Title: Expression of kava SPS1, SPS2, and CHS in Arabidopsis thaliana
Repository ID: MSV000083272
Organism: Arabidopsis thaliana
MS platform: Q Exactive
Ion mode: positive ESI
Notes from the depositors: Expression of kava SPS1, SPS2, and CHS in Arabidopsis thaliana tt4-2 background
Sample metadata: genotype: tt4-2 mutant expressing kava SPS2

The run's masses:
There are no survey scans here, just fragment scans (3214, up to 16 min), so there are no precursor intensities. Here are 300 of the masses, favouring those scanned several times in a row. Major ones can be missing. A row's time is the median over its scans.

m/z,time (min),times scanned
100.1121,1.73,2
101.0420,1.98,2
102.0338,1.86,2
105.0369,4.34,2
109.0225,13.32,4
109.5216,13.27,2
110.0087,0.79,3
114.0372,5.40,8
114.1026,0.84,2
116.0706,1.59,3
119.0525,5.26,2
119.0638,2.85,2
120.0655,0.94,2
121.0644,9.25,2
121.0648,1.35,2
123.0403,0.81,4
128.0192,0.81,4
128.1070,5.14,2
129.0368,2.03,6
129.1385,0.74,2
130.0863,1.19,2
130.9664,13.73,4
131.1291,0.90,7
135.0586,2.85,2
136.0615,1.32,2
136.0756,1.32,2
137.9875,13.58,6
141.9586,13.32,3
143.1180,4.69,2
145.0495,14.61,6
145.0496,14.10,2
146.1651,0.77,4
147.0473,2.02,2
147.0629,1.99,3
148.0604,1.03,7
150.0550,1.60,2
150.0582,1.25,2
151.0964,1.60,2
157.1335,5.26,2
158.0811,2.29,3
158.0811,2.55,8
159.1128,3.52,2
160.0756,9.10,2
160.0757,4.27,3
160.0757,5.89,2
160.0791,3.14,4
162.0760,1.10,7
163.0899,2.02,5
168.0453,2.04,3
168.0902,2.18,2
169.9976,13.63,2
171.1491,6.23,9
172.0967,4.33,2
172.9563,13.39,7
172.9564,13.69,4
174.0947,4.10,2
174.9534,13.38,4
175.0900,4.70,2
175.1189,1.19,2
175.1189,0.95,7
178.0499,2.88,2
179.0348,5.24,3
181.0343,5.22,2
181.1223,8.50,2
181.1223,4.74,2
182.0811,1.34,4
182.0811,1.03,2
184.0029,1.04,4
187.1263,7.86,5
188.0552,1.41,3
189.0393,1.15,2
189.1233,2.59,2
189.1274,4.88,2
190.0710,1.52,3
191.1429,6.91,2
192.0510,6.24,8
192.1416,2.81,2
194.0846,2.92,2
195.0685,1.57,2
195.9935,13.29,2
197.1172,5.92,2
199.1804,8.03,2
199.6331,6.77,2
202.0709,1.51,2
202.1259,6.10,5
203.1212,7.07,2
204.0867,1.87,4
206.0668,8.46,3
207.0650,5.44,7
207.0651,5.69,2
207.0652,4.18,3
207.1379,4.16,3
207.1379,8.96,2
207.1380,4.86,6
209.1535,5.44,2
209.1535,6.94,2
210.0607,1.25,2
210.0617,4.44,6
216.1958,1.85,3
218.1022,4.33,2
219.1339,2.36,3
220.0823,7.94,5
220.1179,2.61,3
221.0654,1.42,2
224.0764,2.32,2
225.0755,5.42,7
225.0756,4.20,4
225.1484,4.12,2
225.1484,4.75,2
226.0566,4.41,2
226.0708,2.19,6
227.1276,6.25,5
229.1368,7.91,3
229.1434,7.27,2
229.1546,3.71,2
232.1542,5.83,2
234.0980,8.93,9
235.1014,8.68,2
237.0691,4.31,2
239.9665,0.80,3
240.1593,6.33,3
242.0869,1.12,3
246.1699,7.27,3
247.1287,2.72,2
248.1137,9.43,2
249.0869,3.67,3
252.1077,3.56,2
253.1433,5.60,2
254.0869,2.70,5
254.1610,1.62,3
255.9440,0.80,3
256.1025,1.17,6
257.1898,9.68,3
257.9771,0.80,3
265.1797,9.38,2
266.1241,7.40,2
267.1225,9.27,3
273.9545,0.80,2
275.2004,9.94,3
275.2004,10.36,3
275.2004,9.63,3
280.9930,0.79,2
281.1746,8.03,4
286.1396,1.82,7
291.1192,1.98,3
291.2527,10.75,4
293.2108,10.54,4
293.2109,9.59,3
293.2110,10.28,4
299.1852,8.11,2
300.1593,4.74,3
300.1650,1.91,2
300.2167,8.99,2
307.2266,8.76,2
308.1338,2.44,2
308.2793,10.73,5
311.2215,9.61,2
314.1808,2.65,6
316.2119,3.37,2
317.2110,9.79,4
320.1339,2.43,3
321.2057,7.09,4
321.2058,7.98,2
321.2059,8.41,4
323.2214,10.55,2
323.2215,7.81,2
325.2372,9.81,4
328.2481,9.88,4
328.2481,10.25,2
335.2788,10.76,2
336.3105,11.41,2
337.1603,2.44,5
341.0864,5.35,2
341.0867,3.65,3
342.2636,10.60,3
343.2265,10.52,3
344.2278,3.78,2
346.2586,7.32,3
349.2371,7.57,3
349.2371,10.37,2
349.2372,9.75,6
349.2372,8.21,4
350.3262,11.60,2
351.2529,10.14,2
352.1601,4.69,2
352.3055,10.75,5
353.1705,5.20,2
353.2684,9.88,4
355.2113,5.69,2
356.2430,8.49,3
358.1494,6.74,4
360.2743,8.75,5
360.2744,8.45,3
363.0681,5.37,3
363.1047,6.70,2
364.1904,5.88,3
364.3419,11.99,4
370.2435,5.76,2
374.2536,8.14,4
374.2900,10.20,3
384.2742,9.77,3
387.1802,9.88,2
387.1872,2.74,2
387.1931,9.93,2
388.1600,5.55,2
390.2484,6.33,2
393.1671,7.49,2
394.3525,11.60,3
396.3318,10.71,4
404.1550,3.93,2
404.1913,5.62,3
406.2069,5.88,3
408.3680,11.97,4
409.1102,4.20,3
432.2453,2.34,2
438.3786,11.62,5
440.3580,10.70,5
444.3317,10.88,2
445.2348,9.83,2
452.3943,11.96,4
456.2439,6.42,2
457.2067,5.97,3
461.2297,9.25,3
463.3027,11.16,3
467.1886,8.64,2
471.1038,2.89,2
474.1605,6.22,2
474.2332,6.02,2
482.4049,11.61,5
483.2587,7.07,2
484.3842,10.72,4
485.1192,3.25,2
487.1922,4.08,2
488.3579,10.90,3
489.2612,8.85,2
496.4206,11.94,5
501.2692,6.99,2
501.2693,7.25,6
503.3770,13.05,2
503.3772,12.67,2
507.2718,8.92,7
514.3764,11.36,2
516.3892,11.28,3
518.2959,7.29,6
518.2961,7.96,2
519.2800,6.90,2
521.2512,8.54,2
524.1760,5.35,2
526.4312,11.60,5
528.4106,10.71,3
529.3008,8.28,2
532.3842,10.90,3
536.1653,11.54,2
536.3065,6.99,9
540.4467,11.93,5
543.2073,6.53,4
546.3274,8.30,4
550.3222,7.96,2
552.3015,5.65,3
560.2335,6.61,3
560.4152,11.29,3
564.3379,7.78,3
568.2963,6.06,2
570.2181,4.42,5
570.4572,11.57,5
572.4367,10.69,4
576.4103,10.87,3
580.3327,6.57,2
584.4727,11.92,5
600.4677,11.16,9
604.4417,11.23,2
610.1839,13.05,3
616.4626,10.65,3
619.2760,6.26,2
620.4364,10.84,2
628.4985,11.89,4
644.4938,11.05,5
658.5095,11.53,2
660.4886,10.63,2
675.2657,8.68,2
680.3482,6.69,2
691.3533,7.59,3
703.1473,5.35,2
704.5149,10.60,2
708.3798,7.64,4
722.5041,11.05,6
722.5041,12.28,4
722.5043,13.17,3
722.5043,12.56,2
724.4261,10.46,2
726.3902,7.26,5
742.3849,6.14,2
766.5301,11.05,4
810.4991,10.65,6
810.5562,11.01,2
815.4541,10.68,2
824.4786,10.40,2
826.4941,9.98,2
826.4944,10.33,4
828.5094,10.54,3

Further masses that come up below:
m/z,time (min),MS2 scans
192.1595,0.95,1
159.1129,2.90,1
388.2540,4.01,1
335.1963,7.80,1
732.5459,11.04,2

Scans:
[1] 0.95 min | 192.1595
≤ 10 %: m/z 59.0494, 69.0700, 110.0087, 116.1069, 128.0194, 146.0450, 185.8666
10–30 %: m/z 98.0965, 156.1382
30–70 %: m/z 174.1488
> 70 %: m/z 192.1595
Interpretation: Neutral formula C9H21NO3 ([M+H]+); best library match Triisopropanolamine, SMILES CC(O)CN(CC(C)O)CC(C)O.
Peak assignments:
  m/z 59.0494 C3H7O+
  m/z 98.0965 C6H12N+
  m/z 116.1069 C6H14NO+
  m/z 156.1382 C9H18NO+
  m/z 174.1488 C9H20NO2+
  m/z 192.1595 C9H22NO3+ (precursor)

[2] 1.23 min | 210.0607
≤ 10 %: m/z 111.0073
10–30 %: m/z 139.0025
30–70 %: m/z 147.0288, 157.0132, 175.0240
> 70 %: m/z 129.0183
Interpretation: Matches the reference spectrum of Citric acid. Formula C6H8O7, ion [M+NH4]+, structure O=C(O)CC(O)(CC(=O)O)C(=O)O. Compound class: Carboxylic acids and derivatives.
Peak assignments:
  m/z 111.0073 C5H3O3+
  m/z 129.0183 C5H5O4+
  m/z 147.0288 C5H7O5+
  m/z 157.0132 C6H5O5+
  m/z 175.0240 C6H7O6+

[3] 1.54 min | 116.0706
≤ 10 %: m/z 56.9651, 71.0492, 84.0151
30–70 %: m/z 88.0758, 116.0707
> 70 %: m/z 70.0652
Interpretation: [M+H]+ of C5H9NO2, probably Proline, O=C(O)C1CCCN1. (p = 0.90). Class: Carboxylic acids and derivatives.
Possible structures for C5H9NO2 [M+H]+ (probability):
  Proline, O=C(O)C1CCCN1 90%
  other 10%
Peak assignments:
  m/z 70.0652 C4H8N+ pyrrolinium (proline/pyrrolidine immonium)
  m/z 88.0758 C4H10NO+
  m/z 116.0707 C5H10NO2+ (precursor)

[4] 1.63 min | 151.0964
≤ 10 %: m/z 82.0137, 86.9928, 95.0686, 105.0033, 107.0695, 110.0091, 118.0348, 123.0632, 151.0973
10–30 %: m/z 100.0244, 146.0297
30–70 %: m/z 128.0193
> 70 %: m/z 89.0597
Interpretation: [M+H]+ of C6H14O4, probably Triethylene glycol, OCCOCCOCCO. (p = 0.79). Class: Organooxygen compounds.
Possible structures for C6H14O4 [M+H]+ (probability):
  Triethylene glycol, OCCOCCOCCO 79%
  other 21%
Peak assignments:
  m/z 89.0597 C4H9O2+ from *CCOCCO
  m/z 107.0695 C4H11O3+
  m/z 151.0973 C6H15O4+ (precursor)

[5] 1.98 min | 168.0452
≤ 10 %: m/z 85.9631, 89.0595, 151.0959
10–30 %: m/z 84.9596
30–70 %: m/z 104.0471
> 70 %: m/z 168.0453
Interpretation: [M+Na]+ of C6H11NOS, probably 5-methylsulfinylpentyl nitrile, C[S+]([O-])CCCCC#N. (p = 0.75).
Possible structures for C6H11NOS [M+Na]+ (probability):
  5-methylsulfinylpentyl nitrile, C[S+]([O-])CCCCC#N 75%
  other 25%
Peak assignments:
  m/z 104.0471 C5H7NNa+
  m/z 168.0453 C6H11NNaOS+ (precursor)

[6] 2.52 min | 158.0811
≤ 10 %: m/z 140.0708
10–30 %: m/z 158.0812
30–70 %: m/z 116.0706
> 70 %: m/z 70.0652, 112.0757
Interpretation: [M+H]+ of C7H11NO3, probably N-acetylproline, CC(=O)N1CCCC1C(=O)O. (p = 0.82). Class: Carboxylic acids and derivatives.
Possible structures for C7H11NO3 [M+H]+ (probability):
  N-acetylproline, CC(=O)N1CCCC1C(=O)O 82%
  other 18%
Peak assignments:
  m/z 70.0652 C4H8N+ pyrrolinium (proline/pyrrolidine immonium)
  m/z 112.0757 C6H10NO+
  m/z 116.0706 C5H10NO2+
  m/z 140.0708 C7H10NO2+
  m/z 158.0812 C7H12NO3+ (precursor)

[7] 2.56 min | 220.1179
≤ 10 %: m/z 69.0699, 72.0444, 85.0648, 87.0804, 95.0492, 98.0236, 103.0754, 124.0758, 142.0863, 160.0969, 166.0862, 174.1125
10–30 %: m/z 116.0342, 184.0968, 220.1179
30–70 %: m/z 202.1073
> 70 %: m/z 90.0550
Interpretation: pantothenic acid, C9H17NO5, [M+H]+, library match (level 2). SMILES C(O)C(C)(C)C(O)C(=O)NCCC(=O)O. Class: Organic oxygen compounds > Organooxygen compounds.
Peak assignments:
  m/z 69.0699 C5H9+
  m/z 72.0444 C3H6NO+
  m/z 85.0648 C5H9O+
  m/z 87.0804 C5H11O+
  m/z 90.0550 C3H8NO2+
  m/z 95.0492 C6H7O+
  m/z 98.0236 C4H4NO2+
  m/z 103.0754 C5H11O2+ from *C(O)C(C)(C)CO
  m/z 116.0342 C4H6NO3+ from *C(=O)NCCC(=O)O
  m/z 124.0758 C7H10NO+
  m/z 142.0863 C7H12NO2+
  m/z 160.0969 C7H14NO3+ from *CNC(=O)C(O)C(C)(C)CO
  m/z 166.0862 C9H12NO2+
  m/z 174.1125 C8H16NO3+
  m/z 184.0968 C9H14NO3+
  m/z 202.1073 C9H16NO4+
  m/z 220.1179 C9H18NO5+ (precursor)

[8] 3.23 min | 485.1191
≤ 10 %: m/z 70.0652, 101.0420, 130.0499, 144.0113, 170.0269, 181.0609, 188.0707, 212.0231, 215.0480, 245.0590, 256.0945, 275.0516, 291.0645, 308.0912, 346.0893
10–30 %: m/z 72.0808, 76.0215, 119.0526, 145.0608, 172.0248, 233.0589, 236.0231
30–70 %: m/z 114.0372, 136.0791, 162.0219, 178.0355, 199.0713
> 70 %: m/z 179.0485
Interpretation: [M+H]+ of C16H28N4O7S3; a weak lead is Sulforaphane-glutathione, C[S+]([O-])CCCCN=C(S)SCC(NC(=O)CCC(N)C(=O)O)C(=O)NCC(=O)O or something close to it. (p = 0.68). Class: Carboxylic acids and derivatives.
Peak assignments:
  m/z 70.0652 C4H8N+
  m/z 72.0808 C4H10N+
  m/z 76.0215 C2H6NS+
  m/z 114.0372 C5H8NS+
  m/z 119.0526 C5H11OS+
  m/z 130.0499 C5H8NO3+
  m/z 136.0791 C5H14NOS+
  m/z 144.0113 C5H6NO2S+
  m/z 145.0608 C5H9N2O3+
  m/z 162.0219 C5H8NO3S+
  m/z 188.0707 C11H10NO2+
  m/z 199.0713 C8H11N2O4+
  m/z 212.0231 C5H10NO6S+
  m/z 236.0231 C7H10NO6S+
  m/z 245.0590 C9H13N2O4S+
  m/z 275.0516 C10H15N2O3S2+

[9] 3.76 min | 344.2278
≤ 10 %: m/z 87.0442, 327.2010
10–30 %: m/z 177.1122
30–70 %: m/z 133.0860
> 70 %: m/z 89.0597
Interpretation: [M+NH4]+ of C14H30O8, probably heptaethylene glycol, OCCOCCOCCOCCOCCOCCOCCO. (p = 0.82). Class: Organooxygen compounds.
Possible structures for C14H30O8 [M+NH4]+ (probability):
  heptaethylene glycol, OCCOCCOCCOCCOCCOCCOCCO 82%
  other 18%
Peak assignments:
  m/z 89.0597 C4H9O2+ from *CCOCCO
  m/z 133.0860 C6H13O3+ from *CCOCCOCCO
  m/z 177.1122 C8H17O4+ from *CCOCCOCCOCCO
  m/z 327.2010 C14H31O8+

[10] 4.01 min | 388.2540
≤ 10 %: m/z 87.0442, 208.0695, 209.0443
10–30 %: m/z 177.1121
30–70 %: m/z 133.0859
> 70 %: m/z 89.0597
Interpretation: [M+NH4]+ of C16H34O9: Octaethylene glycol, OCCOCCOCCOCCOCCOCCOCCOCCO. (p = 0.91). Class: Organooxygen compounds.
Possible structures for C16H34O9 [M+NH4]+ (probability):
  Octaethylene glycol, OCCOCCOCCOCCOCCOCCOCCOCCO 91%
  other 9%
Peak assignments:
  m/z 89.0597 C4H9O2+ from *CCOCCO
  m/z 133.0859 C6H13O3+ from *CCOCCOCCO
  m/z 177.1121 C8H17O4+ from *CCOCCOCCOCCO

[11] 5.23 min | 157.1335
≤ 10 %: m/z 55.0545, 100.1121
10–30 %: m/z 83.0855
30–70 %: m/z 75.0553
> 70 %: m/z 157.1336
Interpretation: [M+H]+ of C8H16N2O; best candidate, uncertain: 1-cyclohexyl-3-methylurea, CNC(=O)NC1CCCCC1. (p = 0.61).
Possible structures for C8H16N2O [M+H]+ (probability):
  1-cyclohexyl-3-methylurea, CNC(=O)NC1CCCCC1 61%
  other 39%
Peak assignments:
  m/z 55.0545 C4H7+
  m/z 75.0553 C2H7N2O+
  m/z 83.0855 C6H11+
  m/z 100.1121 C6H14N+
  m/z 157.1336 C8H17N2O+ (precursor)

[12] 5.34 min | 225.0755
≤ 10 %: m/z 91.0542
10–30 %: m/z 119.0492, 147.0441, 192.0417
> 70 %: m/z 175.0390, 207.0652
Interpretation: Neutral formula C11H12O5 ([M+H]+); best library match Sinapic acid, SMILES COc1cc(C=CC(=O)O)cc(OC)c1O. (Phenylpropanoids and polyketides / Cinnamic acids and derivatives).
Peak assignments:
  m/z 91.0542 C7H7+ benzyl/tropylium
  m/z 119.0492 C8H7O+
  m/z 147.0441 C9H7O2+ coumaroyl acylium
  m/z 175.0390 C10H7O3+
  m/z 192.0417 C10H8O4+•
  m/z 207.0652 C11H11O4+

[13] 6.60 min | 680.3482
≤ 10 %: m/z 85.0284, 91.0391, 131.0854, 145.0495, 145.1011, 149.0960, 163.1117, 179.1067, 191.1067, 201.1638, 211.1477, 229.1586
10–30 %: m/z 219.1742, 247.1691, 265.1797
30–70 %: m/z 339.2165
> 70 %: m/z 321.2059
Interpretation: [M+NH4]+ of C31H50O15; a weak lead is CCC=CCC1C(=O)C=CC1CCCCCC(=O)OCC(O)COC1OC(COC2OC(CO)C(O)C(O)C2O)C(O)C(O)C1O or something close to it. (p = 0.51). Class: Fatty Acyls.
Possible structures for C31H50O15 [M+NH4]+ (probability):
  CCC=CCC1C(=O)C=CC1CCCCCC(=O)OCC(O)COC1OC(COC2OC(CO)C(O)C(O)C2O)C(O)C(O)C1O 38%
  other 62%
Peak assignments:
  m/z 163.1117 C11H15O+
  m/z 201.1638 C15H21+
  m/z 219.1742 C15H23O+
  m/z 229.1586 C16H21O+
  m/z 247.1691 C16H23O2+
  m/z 265.1797 C16H25O3+
  m/z 321.2059 C19H29O4+
  m/z 339.2165 C19H31O5+

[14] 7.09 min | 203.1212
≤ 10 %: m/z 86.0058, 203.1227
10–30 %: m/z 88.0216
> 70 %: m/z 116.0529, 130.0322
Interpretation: [M+H]+ of C9H18N2OS, probably N,N-diethylmorpholine-4-carbothioamide, CCN(CC)C(=S)N1CCOCC1. (p = 0.72). Class: Oxazinanes.
Possible structures for C9H18N2OS [M+H]+ (probability):
  N,N-diethylmorpholine-4-carbothioamide, CCN(CC)C(=S)N1CCOCC1 72%
  other 28%
Peak assignments:
  m/z 86.0058 C3H4NS+
  m/z 88.0216 C3H6NS+
  m/z 116.0529 C5H10NS+ from *C(=S)N(CC)CC
  m/z 130.0322 C5H8NOS+ from *C(=S)N1CCOCC1
  m/z 203.1227 C9H19N2OS+ (precursor)

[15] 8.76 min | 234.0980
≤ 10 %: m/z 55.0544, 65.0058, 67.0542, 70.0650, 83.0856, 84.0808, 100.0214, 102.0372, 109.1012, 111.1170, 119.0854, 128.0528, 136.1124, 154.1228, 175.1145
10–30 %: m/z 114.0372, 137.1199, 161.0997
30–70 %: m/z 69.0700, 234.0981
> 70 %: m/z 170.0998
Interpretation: Tentative: 1-isothiocyanato-8-methanesulfinyloctane (C10H19NOS2, [M+H]+), CS(=O)CCCCCCCCN=C=S, or a close isomer. Belongs to Organosulfur compounds > Sulfoxides.
Peak assignments:
  m/z 114.0372 C5H8NS+
  m/z 119.0854 C9H11+
  m/z 128.0528 C6H10NS+
  m/z 136.1124 C9H14N+
  m/z 161.0997 C8H17OS+
  m/z 170.0998 C9H16NS+
  m/z 175.1145 C9H19OS+
  m/z 234.0981 C10H20NOS2+ (precursor)

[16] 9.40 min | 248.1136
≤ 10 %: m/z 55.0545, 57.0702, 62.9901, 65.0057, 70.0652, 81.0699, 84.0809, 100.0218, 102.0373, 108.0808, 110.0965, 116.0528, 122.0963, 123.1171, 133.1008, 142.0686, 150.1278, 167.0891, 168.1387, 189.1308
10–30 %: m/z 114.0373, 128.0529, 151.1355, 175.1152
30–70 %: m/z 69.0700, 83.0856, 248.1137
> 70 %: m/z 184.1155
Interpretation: [M+H]+ of C11H21NOS2, probably 1-isothiocyanato-9-(methylsulfinyl)nonane, C[S+]([O-])CCCCCCCCCN=C=S. (p = 0.74). Class: Sulfoxides.
Possible structures for C11H21NOS2 [M+H]+ (probability):
  1-isothiocyanato-9-(methylsulfinyl)nonane, C[S+]([O-])CCCCCCCCCN=C=S 74%
  other 26%
Peak assignments:
  m/z 55.0545 C4H7+
  m/z 57.0702 C4H9+
  m/z 65.0057 CH5OS+
  m/z 69.0700 C5H9+
  m/z 81.0699 C6H9+
  m/z 83.0856 C6H11+
  m/z 102.0373 C4H8NS+ from *CCCN=C=S
  m/z 114.0373 C5H8NS+ from *CCCCN=C=S
  m/z 128.0529 C6H10NS+ from *CCCCCN=C=S
  m/z 150.1278 C10H16N+
  m/z 175.1152 C9H19OS+ from *CCCCCCCC[S+](C)[O-]
  m/z 184.1155 C10H18NS+ from *CCCCCCCCCN=C=S
  m/z 248.1137 C11H22NOS2+ (precursor)

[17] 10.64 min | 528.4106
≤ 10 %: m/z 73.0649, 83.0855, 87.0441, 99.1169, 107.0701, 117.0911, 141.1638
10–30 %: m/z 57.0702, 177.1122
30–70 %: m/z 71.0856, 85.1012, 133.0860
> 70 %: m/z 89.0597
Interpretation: Likely CCCCCCCCCCOCCOCCOCCOCCOCCOCCOCCOCCO or a close isomer (C26H54O9, [M+NH4]+). (p = 0.71). Class: Organooxygen compounds.
Peak assignments:
  m/z 57.0702 C4H9+
  m/z 71.0856 C5H11+
  m/z 73.0649 C4H9O+
  m/z 83.0855 C6H11+
  m/z 85.1012 C6H13+
  m/z 87.0441 C4H7O2+
  m/z 89.0597 C4H9O2+
  m/z 99.1169 C7H15+
  m/z 117.0911 C6H13O2+
  m/z 133.0860 C6H13O3+
  m/z 141.1638 C10H21+
  m/z 177.1122 C8H17O4+

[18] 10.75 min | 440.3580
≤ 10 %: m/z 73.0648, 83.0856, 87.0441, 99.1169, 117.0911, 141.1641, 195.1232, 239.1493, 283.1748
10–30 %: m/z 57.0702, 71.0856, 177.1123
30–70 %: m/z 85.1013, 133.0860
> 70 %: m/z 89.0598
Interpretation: [M+NH4]+ of C22H46O7; a weak lead is CCCCCCCCCCOCCOCCOCCOCCOCCOCCO or something close to it. (p = 0.64). Class: Organooxygen compounds.
Peak assignments:
  m/z 57.0702 C4H9+
  m/z 71.0856 C5H11+
  m/z 73.0648 C4H9O+
  m/z 83.0856 C6H11+
  m/z 85.1013 C6H13+
  m/z 89.0598 C4H9O2+
  m/z 99.1169 C7H15+
  m/z 133.0860 C6H13O3+
  m/z 177.1123 C8H17O4+
  m/z 283.1748 C12H27O7+

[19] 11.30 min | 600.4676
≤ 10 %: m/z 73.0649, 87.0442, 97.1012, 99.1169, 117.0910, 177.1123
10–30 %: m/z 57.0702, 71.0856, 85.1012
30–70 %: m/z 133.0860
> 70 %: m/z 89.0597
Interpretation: Neutral formula C30H62O10 ([M+NH4]+); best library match Polidocanol, SMILES CCCCCCCCCCCCOCCOCCOCCOCCOCCOCCOCCOCCOCCO. Chain isomers are possible. (Organooxygen compounds).
Peak assignments:
  m/z 57.0702 C4H9+
  m/z 71.0856 C5H11+
  m/z 73.0649 C4H9O+
  m/z 85.1012 C6H13+
  m/z 87.0442 C4H7O2+
  m/z 89.0597 C4H9O2+
  m/z 97.1012 C7H13+
  m/z 99.1169 C7H15+
  m/z 117.0910 C6H13O2+
  m/z 133.0860 C6H13O3+
  m/z 177.1123 C8H17O4+

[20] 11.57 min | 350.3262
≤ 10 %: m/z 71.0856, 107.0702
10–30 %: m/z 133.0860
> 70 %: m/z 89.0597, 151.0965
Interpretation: [M+NH4]+ of C19H40O4; a weak lead is 2-[2-(2-tridecoxyethoxy)ethoxy]ethanol, CCCCCCCCCCCCCOCCOCCOCCO or something close to it. (p = 0.50). Class: Organooxygen compounds.
Peak assignments:
  m/z 107.0702 C4H11O3+
  m/z 151.0965 C6H15O4+

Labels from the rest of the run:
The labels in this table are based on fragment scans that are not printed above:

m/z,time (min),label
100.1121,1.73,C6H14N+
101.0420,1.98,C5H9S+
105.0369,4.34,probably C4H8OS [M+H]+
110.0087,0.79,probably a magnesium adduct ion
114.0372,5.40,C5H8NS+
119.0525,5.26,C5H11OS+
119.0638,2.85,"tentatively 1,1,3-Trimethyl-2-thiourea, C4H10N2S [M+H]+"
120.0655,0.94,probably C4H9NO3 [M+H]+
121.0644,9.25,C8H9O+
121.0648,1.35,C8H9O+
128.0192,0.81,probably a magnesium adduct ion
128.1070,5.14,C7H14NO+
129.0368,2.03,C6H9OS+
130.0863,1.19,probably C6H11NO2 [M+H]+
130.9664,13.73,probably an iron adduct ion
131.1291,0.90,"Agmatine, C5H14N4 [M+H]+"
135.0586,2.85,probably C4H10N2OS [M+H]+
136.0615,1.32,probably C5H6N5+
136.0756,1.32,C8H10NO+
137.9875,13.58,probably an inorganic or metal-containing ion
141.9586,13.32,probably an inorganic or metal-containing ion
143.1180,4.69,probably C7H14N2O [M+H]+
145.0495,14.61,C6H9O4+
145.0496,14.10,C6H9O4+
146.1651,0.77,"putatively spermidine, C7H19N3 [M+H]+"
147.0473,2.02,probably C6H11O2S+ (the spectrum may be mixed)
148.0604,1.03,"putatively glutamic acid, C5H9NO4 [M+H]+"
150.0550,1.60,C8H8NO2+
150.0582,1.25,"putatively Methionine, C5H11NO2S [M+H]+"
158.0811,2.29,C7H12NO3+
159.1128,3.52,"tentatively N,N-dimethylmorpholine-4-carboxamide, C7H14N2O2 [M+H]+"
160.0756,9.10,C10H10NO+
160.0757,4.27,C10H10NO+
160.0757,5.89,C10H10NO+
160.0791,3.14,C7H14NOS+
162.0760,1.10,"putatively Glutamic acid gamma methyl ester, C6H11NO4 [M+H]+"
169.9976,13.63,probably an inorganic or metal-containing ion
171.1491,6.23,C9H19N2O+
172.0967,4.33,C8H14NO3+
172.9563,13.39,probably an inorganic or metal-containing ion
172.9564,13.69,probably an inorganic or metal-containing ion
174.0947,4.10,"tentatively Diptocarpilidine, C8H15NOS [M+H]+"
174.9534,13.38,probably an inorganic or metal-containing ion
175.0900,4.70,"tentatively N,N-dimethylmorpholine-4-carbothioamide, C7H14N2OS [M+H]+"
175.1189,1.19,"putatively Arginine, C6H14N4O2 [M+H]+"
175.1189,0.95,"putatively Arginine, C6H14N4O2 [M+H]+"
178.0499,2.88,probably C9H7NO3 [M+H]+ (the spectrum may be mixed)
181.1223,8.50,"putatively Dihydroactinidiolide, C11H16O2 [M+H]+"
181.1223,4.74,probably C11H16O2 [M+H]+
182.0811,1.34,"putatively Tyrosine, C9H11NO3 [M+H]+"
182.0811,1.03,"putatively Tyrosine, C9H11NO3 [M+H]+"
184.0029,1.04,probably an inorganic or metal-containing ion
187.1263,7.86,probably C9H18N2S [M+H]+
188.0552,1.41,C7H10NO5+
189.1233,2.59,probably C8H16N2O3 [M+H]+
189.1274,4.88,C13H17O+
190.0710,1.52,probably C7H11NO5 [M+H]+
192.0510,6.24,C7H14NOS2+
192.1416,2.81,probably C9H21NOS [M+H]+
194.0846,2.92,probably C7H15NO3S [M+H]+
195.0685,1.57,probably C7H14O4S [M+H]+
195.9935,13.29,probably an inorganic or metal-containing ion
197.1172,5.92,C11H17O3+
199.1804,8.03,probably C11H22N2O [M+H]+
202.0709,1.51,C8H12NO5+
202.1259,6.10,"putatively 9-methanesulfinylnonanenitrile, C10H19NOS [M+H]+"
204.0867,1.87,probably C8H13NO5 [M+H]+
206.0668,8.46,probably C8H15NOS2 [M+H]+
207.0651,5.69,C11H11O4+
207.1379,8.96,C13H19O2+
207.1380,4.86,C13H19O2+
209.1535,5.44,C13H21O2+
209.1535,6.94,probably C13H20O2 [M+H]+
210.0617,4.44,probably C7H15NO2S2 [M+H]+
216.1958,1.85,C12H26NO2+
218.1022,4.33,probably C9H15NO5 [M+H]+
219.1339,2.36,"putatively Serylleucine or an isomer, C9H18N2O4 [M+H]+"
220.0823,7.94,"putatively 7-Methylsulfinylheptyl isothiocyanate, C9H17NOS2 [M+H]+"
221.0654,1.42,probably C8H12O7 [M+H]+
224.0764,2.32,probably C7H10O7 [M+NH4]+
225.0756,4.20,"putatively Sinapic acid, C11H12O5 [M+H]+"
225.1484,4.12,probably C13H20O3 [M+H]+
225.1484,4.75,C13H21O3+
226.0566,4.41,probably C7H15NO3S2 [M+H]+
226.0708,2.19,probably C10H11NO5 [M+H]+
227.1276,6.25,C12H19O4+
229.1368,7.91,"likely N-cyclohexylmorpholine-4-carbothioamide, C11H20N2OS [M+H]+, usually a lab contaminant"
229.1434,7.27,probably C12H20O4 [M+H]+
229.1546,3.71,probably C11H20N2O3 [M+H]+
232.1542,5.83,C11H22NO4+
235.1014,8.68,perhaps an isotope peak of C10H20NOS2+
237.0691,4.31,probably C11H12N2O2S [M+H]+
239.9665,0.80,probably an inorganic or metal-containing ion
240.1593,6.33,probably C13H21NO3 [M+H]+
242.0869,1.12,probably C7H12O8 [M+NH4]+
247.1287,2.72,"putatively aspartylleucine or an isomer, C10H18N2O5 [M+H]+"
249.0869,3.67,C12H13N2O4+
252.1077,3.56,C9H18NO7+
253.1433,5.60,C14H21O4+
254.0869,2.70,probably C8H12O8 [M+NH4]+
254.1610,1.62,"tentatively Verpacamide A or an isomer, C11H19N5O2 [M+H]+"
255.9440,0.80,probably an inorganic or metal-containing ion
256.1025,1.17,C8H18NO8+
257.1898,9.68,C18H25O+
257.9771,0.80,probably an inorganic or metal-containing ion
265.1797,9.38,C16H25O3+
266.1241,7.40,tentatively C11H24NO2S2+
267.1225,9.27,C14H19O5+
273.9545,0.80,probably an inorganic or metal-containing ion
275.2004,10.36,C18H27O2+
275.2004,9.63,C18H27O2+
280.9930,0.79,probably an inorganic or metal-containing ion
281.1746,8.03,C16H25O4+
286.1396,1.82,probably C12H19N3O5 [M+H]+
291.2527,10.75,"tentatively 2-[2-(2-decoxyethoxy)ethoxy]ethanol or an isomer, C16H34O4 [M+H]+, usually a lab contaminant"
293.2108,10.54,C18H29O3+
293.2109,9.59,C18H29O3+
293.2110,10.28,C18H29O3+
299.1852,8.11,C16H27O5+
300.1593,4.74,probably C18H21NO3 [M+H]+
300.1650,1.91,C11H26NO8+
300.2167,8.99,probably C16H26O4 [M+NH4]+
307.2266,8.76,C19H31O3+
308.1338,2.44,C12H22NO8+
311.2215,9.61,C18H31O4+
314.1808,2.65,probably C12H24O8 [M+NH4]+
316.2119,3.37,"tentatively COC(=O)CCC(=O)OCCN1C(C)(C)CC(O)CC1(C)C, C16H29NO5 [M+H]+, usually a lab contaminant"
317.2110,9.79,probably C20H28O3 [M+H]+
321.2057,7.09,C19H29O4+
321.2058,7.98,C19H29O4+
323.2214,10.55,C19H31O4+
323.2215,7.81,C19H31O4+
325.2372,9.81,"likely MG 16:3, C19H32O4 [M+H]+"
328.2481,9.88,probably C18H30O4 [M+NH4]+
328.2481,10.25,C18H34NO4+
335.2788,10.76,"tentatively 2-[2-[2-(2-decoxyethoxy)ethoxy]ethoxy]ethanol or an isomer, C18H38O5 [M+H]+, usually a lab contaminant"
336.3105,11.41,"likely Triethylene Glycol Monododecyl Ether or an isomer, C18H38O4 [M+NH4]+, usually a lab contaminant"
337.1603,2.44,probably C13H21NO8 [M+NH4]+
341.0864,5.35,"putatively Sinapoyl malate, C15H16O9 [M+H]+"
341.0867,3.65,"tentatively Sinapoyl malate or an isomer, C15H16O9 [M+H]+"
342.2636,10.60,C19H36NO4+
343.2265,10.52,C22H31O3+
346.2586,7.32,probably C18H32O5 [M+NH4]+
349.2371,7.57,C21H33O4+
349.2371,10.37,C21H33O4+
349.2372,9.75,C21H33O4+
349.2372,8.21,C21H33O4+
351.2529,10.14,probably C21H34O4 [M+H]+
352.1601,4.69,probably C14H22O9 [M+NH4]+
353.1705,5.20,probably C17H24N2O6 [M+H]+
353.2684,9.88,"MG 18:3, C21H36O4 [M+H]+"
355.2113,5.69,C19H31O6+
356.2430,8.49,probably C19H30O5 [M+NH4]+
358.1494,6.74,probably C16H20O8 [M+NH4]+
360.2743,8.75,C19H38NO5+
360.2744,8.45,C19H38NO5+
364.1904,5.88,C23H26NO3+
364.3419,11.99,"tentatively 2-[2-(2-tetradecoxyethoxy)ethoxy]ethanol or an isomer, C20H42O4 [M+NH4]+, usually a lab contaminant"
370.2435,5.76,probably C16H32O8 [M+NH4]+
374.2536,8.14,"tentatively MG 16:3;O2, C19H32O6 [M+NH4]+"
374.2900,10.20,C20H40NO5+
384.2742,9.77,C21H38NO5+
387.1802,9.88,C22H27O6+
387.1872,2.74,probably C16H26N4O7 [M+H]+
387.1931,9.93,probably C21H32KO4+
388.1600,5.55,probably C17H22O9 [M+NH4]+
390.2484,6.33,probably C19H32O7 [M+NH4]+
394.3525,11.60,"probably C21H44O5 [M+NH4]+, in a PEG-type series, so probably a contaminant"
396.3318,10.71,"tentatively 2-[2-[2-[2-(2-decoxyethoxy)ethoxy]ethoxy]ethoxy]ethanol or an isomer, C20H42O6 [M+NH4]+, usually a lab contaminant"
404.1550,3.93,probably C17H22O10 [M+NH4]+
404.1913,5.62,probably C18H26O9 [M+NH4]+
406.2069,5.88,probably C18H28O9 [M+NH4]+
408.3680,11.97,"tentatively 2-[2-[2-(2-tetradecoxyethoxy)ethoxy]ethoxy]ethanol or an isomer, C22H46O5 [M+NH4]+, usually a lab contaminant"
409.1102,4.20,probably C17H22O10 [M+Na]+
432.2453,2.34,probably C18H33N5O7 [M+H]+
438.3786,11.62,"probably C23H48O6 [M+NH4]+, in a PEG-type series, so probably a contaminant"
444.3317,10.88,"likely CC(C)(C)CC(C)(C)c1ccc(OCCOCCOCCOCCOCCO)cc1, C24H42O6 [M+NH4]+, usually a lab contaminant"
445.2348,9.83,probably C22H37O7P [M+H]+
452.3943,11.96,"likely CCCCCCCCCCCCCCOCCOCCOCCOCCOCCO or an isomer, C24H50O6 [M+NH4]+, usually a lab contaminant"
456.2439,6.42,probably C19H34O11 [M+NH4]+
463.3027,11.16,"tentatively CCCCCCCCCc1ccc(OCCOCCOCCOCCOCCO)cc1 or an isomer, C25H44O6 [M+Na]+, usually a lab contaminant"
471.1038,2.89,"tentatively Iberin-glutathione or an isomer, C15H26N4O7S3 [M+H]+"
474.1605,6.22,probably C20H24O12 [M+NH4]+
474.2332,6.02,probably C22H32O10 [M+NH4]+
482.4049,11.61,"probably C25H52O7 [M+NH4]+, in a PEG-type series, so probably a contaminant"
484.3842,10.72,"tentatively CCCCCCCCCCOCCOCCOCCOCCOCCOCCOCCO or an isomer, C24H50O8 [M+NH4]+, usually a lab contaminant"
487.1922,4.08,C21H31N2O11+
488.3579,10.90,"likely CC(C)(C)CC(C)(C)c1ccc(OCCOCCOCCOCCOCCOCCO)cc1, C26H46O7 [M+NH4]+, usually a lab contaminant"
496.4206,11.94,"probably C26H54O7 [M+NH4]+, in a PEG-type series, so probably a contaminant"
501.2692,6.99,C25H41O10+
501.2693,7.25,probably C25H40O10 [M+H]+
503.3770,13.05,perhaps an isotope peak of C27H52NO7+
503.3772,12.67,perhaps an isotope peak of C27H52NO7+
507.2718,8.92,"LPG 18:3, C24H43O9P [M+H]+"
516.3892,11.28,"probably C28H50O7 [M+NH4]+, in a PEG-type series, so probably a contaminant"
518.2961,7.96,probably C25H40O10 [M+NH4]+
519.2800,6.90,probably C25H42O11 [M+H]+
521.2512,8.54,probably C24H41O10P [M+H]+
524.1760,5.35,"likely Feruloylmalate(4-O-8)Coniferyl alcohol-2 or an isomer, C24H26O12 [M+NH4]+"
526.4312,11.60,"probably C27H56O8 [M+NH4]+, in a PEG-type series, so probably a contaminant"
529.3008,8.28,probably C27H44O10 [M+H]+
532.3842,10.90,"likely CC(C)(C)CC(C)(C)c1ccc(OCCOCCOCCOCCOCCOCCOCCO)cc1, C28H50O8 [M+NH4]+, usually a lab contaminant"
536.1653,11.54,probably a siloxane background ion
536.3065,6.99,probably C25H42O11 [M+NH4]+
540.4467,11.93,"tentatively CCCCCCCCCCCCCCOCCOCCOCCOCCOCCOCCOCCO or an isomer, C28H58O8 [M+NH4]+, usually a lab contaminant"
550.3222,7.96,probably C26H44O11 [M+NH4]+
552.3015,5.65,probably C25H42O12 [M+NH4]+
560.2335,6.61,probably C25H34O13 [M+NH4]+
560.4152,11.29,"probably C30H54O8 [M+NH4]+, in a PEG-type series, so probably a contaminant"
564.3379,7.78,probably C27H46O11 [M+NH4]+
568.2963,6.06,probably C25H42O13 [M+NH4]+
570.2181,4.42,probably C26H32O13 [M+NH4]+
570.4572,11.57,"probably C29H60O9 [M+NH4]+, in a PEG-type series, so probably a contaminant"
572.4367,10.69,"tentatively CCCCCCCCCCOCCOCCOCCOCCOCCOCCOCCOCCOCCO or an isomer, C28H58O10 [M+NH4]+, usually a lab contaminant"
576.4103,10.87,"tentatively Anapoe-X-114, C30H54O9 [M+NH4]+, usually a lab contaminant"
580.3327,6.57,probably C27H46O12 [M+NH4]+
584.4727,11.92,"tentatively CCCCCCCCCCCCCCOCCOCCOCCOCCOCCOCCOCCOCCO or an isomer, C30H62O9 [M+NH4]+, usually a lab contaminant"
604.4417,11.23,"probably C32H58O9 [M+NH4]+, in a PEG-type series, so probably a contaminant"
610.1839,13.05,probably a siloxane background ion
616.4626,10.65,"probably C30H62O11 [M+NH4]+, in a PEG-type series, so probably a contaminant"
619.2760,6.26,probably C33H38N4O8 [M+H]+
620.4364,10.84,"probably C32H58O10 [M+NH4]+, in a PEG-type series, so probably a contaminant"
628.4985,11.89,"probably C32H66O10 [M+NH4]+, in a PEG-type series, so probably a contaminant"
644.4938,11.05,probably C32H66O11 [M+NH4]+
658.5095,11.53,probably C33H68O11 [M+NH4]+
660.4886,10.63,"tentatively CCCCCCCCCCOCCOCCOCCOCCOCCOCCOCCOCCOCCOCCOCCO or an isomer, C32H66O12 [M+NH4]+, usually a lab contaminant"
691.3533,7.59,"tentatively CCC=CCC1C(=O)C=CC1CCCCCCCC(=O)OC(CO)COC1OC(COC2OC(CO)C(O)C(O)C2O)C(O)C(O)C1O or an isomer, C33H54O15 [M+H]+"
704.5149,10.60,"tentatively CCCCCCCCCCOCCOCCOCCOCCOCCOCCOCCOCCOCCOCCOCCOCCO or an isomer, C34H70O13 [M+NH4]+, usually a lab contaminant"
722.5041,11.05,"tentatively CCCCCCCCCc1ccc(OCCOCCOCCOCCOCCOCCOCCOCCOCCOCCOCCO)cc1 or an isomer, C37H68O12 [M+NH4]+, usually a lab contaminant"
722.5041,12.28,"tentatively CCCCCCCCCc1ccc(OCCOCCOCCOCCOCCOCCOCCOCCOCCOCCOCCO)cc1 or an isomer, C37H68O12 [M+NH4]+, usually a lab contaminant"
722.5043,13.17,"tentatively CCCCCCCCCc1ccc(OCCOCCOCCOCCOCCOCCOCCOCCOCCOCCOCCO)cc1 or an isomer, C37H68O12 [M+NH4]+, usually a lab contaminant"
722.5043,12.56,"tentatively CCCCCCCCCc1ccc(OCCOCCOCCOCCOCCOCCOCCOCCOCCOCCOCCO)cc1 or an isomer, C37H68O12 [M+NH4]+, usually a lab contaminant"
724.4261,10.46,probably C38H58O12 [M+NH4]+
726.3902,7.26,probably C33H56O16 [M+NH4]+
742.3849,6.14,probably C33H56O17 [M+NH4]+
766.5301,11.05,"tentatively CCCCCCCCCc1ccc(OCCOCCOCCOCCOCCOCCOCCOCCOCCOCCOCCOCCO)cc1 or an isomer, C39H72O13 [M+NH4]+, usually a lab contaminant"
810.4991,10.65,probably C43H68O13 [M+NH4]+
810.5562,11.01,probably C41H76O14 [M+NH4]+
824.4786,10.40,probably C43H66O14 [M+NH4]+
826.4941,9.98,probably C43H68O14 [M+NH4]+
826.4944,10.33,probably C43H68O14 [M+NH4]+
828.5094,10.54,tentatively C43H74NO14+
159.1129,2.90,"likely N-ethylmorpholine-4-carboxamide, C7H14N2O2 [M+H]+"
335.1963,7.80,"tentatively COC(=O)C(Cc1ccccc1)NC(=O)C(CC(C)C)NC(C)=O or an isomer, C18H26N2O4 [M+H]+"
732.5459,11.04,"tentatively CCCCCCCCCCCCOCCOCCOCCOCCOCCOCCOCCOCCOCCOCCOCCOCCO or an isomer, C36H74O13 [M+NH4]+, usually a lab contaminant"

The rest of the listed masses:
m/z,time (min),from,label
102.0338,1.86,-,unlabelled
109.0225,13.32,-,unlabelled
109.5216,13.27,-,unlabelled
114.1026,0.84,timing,probably [M+H-NH3]+ of the molecule that gives 131.1291 (Agmatine)
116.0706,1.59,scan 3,"likely Proline, C5H9NO2 [M+H]+"
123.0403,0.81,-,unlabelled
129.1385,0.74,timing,probably [M+H-NH3]+ of the molecule that gives 146.1651 (putatively spermidine)
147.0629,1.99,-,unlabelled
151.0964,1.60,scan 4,"likely Triethylene glycol, C6H14O4 [M+H]+, usually a lab contaminant"
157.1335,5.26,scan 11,"tentatively 1-cyclohexyl-3-methylurea, C8H16N2O [M+H]+, usually a lab contaminant"
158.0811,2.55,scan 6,"likely N-acetylproline, C7H11NO3 [M+H]+"
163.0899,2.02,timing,probably [M+NH4]+ of the molecule that gives 168.0453 (likely 5-methylsulfinylpentyl nitrile)
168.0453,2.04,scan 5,"likely 5-methylsulfinylpentyl nitrile, C6H11NOS [M+Na]+"
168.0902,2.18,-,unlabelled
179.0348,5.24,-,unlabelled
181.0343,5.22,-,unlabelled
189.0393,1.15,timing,probably [M+H-2H2O]+ of the molecule that gives 242.0869 (C7H12O8)
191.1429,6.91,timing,probably [M+H-H2O]+ of the molecule that gives 209.1535 (C13H20O2)
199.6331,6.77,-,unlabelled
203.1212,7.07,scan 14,"likely N,N-diethylmorpholine-4-carbothioamide, C9H18N2OS [M+H]+, usually a lab contaminant"
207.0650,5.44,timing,probably [M+H-H2O]+ of the molecule that gives 225.0755 (putatively Sinapic acid)
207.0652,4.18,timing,probably [M+H-H2O]+ of the molecule that gives 225.0756 (putatively Sinapic acid)
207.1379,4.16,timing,probably [M+H-H2O]+ of the molecule that gives 225.1484 (C13H20O3)
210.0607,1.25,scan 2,"putatively Citric acid, C6H8O7 [M+NH4]+"
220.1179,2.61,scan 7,"putatively pantothenic acid, C9H17NO5 [M+H]+"
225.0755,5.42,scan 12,"putatively Sinapic acid, C11H12O5 [M+H]+"
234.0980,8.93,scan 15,"tentatively 1-isothiocyanato-8-methanesulfinyloctane or an isomer, C10H19NOS2 [M+H]+"
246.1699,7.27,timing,probably [M+NH4]+ of the molecule that gives 229.1434 (C12H20O4)
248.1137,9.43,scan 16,"likely 1-isothiocyanato-9-(methylsulfinyl)nonane, C11H21NOS2 [M+H]+"
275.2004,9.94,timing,probably [M+H-2H2O]+ of the molecule that gives 328.2481 (C18H30O4)
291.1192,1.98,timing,probably [2M+H]+ of the molecule that gives 168.0453 (likely 5-methylsulfinylpentyl nitrile)
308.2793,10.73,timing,"probably [M+NH4]+ of the molecule that gives 291.2527 (tentatively 2-[2-(2-decoxyethoxy)ethoxy]ethanol or an isomer), usually a lab contaminant"
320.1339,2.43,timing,probably [M+H]+ of the molecule that gives 337.1603 (C13H21NO8)
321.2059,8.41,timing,probably [M+H-H2O]+ of the molecule that gives 356.2430 (C19H30O5)
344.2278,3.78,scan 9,"likely heptaethylene glycol, C14H30O8 [M+NH4]+, usually a lab contaminant"
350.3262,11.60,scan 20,"tentatively 2-[2-(2-tridecoxyethoxy)ethoxy]ethanol or an isomer, C19H40O4 [M+NH4]+, usually a lab contaminant"
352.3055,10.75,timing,"probably [M+NH4]+ of the molecule that gives 335.2788 (C18H38O5), usually a lab contaminant"
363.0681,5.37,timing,probably [M+Na]+ of the molecule that gives 341.0864 (putatively Sinapoyl malate)
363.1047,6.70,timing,probably [M+Na]+ of the molecule that gives 358.1494 (C16H20O8)
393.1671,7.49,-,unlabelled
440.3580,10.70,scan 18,"tentatively CCCCCCCCCCOCCOCCOCCOCCOCCOCCO or an isomer, C22H46O7 [M+NH4]+, usually a lab contaminant"
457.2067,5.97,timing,probably [M+H]+ of the molecule that gives 474.2332 (C22H32O10)
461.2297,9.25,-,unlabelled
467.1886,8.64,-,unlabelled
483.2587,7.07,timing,probably [M+H-2H2O]+ of the molecule that gives 536.3065 (C25H42O11)
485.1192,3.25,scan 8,"tentatively Sulforaphane-glutathione or an isomer, C16H28N4O7S3 [M+H]+"
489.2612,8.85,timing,probably [M+H-H2O]+ of the molecule that gives 507.2718 (LPG 18:3)
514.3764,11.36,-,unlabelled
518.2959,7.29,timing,probably [M+NH4]+ of the molecule that gives 501.2693 (C25H40O10)
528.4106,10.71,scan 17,"likely CCCCCCCCCCOCCOCCOCCOCCOCCOCCOCCOCCO or an isomer, C26H54O9 [M+NH4]+, usually a lab contaminant"
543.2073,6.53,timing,probably [M+H]+ of the molecule that gives 560.2335 (C25H34O13)
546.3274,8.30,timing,probably [M+NH4]+ of the molecule that gives 529.3008 (C27H44O10)
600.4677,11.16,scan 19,"putatively Polidocanol or an isomer, C30H62O10 [M+NH4]+, usually a lab contaminant"
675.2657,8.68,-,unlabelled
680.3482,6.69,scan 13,"tentatively CCC=CCC1C(=O)C=CC1CCCCCC(=O)OCC(O)COC1OC(COC2OC(CO)C(O)C(O)C2O)C(O)C(O)C1O or an isomer, C31H50O15 [M+NH4]+"
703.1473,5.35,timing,probably [2M+Na]+ of the molecule that gives 341.0864 (putatively Sinapoyl malate)
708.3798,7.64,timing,probably [M+NH4]+ of the molecule that gives 691.3533 (C33H54O15)
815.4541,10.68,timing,probably [M+Na]+ of the molecule that gives 810.4991 (C43H68O13)
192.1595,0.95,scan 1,"putatively Triisopropanolamine, C9H21NO3 [M+H]+, usually a lab contaminant"
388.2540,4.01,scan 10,"Octaethylene glycol, C16H34O9 [M+NH4]+, usually a lab contaminant"

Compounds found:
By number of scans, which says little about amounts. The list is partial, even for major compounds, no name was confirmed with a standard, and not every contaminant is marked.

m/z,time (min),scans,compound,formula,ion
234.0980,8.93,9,tentatively 1-isothiocyanato-8-methanesulfinyloctane or an isomer,C10H19NOS2,[M+H]+
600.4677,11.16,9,"putatively Polidocanol or an isomer, usually a lab contaminant",C30H62O10,[M+NH4]+
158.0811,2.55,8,likely N-acetylproline,C7H11NO3,[M+H]+
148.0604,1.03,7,putatively glutamic acid,C5H9NO4,[M+H]+
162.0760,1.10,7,putatively Glutamic acid gamma methyl ester,C6H11NO4,[M+H]+
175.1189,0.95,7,putatively Arginine,C6H14N4O2,[M+H]+
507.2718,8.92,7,LPG 18:3,C24H43O9P,[M+H]+
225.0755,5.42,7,putatively Sinapic acid,C11H12O5,[M+H]+
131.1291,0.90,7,Agmatine,C5H14N4,[M+H]+
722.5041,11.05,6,"tentatively CCCCCCCCCc1ccc(OCCOCCOCCOCCOCCOCCOCCOCCOCCOCCOCCO)cc1 or an isomer, usually a lab contaminant",C37H68O12,[M+NH4]+
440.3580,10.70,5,"tentatively CCCCCCCCCCOCCOCCOCCOCCOCCOCCO or an isomer, usually a lab contaminant",C22H46O7,[M+NH4]+
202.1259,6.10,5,putatively 9-methanesulfinylnonanenitrile,C10H19NOS,[M+H]+
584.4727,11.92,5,"tentatively CCCCCCCCCCCCCCOCCOCCOCCOCCOCCOCCOCCOCCO or an isomer, usually a lab contaminant",C30H62O9,[M+NH4]+
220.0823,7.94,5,putatively 7-Methylsulfinylheptyl isothiocyanate,C9H17NOS2,[M+H]+
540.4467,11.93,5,"tentatively CCCCCCCCCCCCCCOCCOCCOCCOCCOCCOCCOCCO or an isomer, usually a lab contaminant",C28H58O8,[M+NH4]+
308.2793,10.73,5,"tentatively 2-[2-(2-decoxyethoxy)ethoxy]ethanol or an isomer, usually a lab contaminant",C16H34O4,probably [M+NH4]+
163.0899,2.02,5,likely 5-methylsulfinylpentyl nitrile,C6H11NOS,probably [M+NH4]+
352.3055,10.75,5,"tentatively 2-[2-[2-(2-decoxyethoxy)ethoxy]ethoxy]ethanol or an isomer, usually a lab contaminant",C18H38O5,probably [M+NH4]+
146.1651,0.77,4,putatively spermidine,C7H19N3,[M+H]+
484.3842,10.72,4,"tentatively CCCCCCCCCCOCCOCCOCCOCCOCCOCCOCCO or an isomer, usually a lab contaminant",C24H50O8,[M+NH4]+
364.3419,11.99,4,"tentatively 2-[2-(2-tetradecoxyethoxy)ethoxy]ethanol or an isomer, usually a lab contaminant",C20H42O4,[M+NH4]+
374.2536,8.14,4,tentatively MG 16:3;O2,C19H32O6,[M+NH4]+
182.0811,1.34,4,putatively Tyrosine,C9H11NO3,[M+H]+
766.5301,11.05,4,"tentatively CCCCCCCCCc1ccc(OCCOCCOCCOCCOCCOCCOCCOCCOCCOCCOCCOCCO)cc1 or an isomer, usually a lab contaminant",C39H72O13,[M+NH4]+
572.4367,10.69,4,"tentatively CCCCCCCCCCOCCOCCOCCOCCOCCOCCOCCOCCOCCO or an isomer, usually a lab contaminant",C28H58O10,[M+NH4]+
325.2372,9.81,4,likely MG 16:3,C19H32O4,[M+H]+
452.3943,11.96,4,"likely CCCCCCCCCCCCCCOCCOCCOCCOCCOCCO or an isomer, usually a lab contaminant",C24H50O6,[M+NH4]+
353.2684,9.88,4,MG 18:3,C21H36O4,[M+H]+
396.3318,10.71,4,"tentatively 2-[2-[2-[2-(2-decoxyethoxy)ethoxy]ethoxy]ethoxy]ethanol or an isomer, usually a lab contaminant",C20H42O6,[M+NH4]+
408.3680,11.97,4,"tentatively 2-[2-[2-(2-tetradecoxyethoxy)ethoxy]ethoxy]ethanol or an isomer, usually a lab contaminant",C22H46O5,[M+NH4]+
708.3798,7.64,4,tentatively CCC=CCC1C(=O)C=CC1CCCCCCCC(=O)OC(CO)COC1OC(COC2OC(CO)C(O)C(O)C2O)C(O)C(O)C1O or an isomer,C33H54O15,probably [M+NH4]+
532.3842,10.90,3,"likely CC(C)(C)CC(C)(C)c1ccc(OCCOCCOCCOCCOCCOCCOCCO)cc1, usually a lab contaminant",C28H50O8,[M+NH4]+
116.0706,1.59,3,likely Proline,C5H9NO2,[M+H]+
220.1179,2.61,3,putatively pantothenic acid,C9H17NO5,[M+H]+
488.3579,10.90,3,"likely CC(C)(C)CC(C)(C)c1ccc(OCCOCCOCCOCCOCCOCCO)cc1, usually a lab contaminant",C26H46O7,[M+NH4]+
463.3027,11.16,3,"tentatively CCCCCCCCCc1ccc(OCCOCCOCCOCCOCCO)cc1 or an isomer, usually a lab contaminant",C25H44O6,[M+Na]+
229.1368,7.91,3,"likely N-cyclohexylmorpholine-4-carbothioamide, usually a lab contaminant",C11H20N2OS,[M+H]+
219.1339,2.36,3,putatively Serylleucine or an isomer,C9H18N2O4,[M+H]+
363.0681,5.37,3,putatively Sinapoyl malate,C15H16O9,probably [M+Na]+
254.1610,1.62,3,tentatively Verpacamide A or an isomer,C11H19N5O2,[M+H]+
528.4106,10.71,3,"likely CCCCCCCCCCOCCOCCOCCOCCOCCOCCOCCOCCO or an isomer, usually a lab contaminant",C26H54O9,[M+NH4]+
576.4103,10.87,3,"tentatively Anapoe-X-114, usually a lab contaminant",C30H54O9,[M+NH4]+
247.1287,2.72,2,putatively aspartylleucine or an isomer,C10H18N2O5,[M+H]+
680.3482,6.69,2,tentatively CCC=CCC1C(=O)C=CC1CCCCCC(=O)OCC(O)COC1OC(COC2OC(CO)C(O)C(O)C2O)C(O)C(O)C1O or an isomer,C31H50O15,[M+NH4]+
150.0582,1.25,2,putatively Methionine,C5H11NO2S,[M+H]+
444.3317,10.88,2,"likely CC(C)(C)CC(C)(C)c1ccc(OCCOCCOCCOCCOCCO)cc1, usually a lab contaminant",C24H42O6,[M+NH4]+
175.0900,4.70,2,"tentatively N,N-dimethylmorpholine-4-carbothioamide",C7H14N2OS,[M+H]+
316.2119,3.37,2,"tentatively COC(=O)CCC(=O)OCCN1C(C)(C)CC(O)CC1(C)C, usually a lab contaminant",C16H29NO5,[M+H]+
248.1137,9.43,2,likely 1-isothiocyanato-9-(methylsulfinyl)nonane,C11H21NOS2,[M+H]+
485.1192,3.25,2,tentatively Sulforaphane-glutathione or an isomer,C16H28N4O7S3,[M+H]+
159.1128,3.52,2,"tentatively N,N-dimethylmorpholine-4-carboxamide",C7H14N2O2,[M+H]+
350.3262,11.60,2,"tentatively 2-[2-(2-tridecoxyethoxy)ethoxy]ethanol or an isomer, usually a lab contaminant",C19H40O4,[M+NH4]+
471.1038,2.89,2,tentatively Iberin-glutathione or an isomer,C15H26N4O7S3,[M+H]+
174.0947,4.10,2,tentatively Diptocarpilidine,C8H15NOS,[M+H]+
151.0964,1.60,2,"likely Triethylene glycol, usually a lab contaminant",C6H14O4,[M+H]+
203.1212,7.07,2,"likely N,N-diethylmorpholine-4-carbothioamide, usually a lab contaminant",C9H18N2OS,[M+H]+
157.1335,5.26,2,"tentatively 1-cyclohexyl-3-methylurea, usually a lab contaminant",C8H16N2O,[M+H]+
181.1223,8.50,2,putatively Dihydroactinidiolide,C11H16O2,[M+H]+
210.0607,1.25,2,putatively Citric acid,C6H8O7,[M+NH4]+
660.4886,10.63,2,"tentatively CCCCCCCCCCOCCOCCOCCOCCOCCOCCOCCOCCOCCOCCOCCO or an isomer, usually a lab contaminant",C32H66O12,[M+NH4]+
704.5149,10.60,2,"tentatively CCCCCCCCCCOCCOCCOCCOCCOCCOCCOCCOCCOCCOCCOCCOCCO or an isomer, usually a lab contaminant",C34H70O13,[M+NH4]+
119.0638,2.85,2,"tentatively 1,1,3-Trimethyl-2-thiourea",C4H10N2S,[M+H]+
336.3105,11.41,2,"likely Triethylene Glycol Monododecyl Ether or an isomer, usually a lab contaminant",C18H38O4,[M+NH4]+
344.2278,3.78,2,"likely heptaethylene glycol, usually a lab contaminant",C14H30O8,[M+NH4]+
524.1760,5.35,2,likely Feruloylmalate(4-O-8)Coniferyl alcohol-2 or an isomer,C24H26O12,[M+NH4]+
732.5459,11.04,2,"tentatively CCCCCCCCCCCCOCCOCCOCCOCCOCCOCCOCCOCCOCCOCCOCCOCCO or an isomer, usually a lab contaminant",C36H74O13,[M+NH4]+
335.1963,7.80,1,tentatively COC(=O)C(Cc1ccccc1)NC(=O)C(CC(C)C)NC(C)=O or an isomer,C18H26N2O4,[M+H]+
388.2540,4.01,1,"Octaethylene glycol, usually a lab contaminant",C16H34O9,[M+NH4]+
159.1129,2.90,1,likely N-ethylmorpholine-4-carboxamide,C7H14N2O2,[M+H]+
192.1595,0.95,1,"putatively Triisopropanolamine, usually a lab contaminant",C9H21NO3,[M+H]+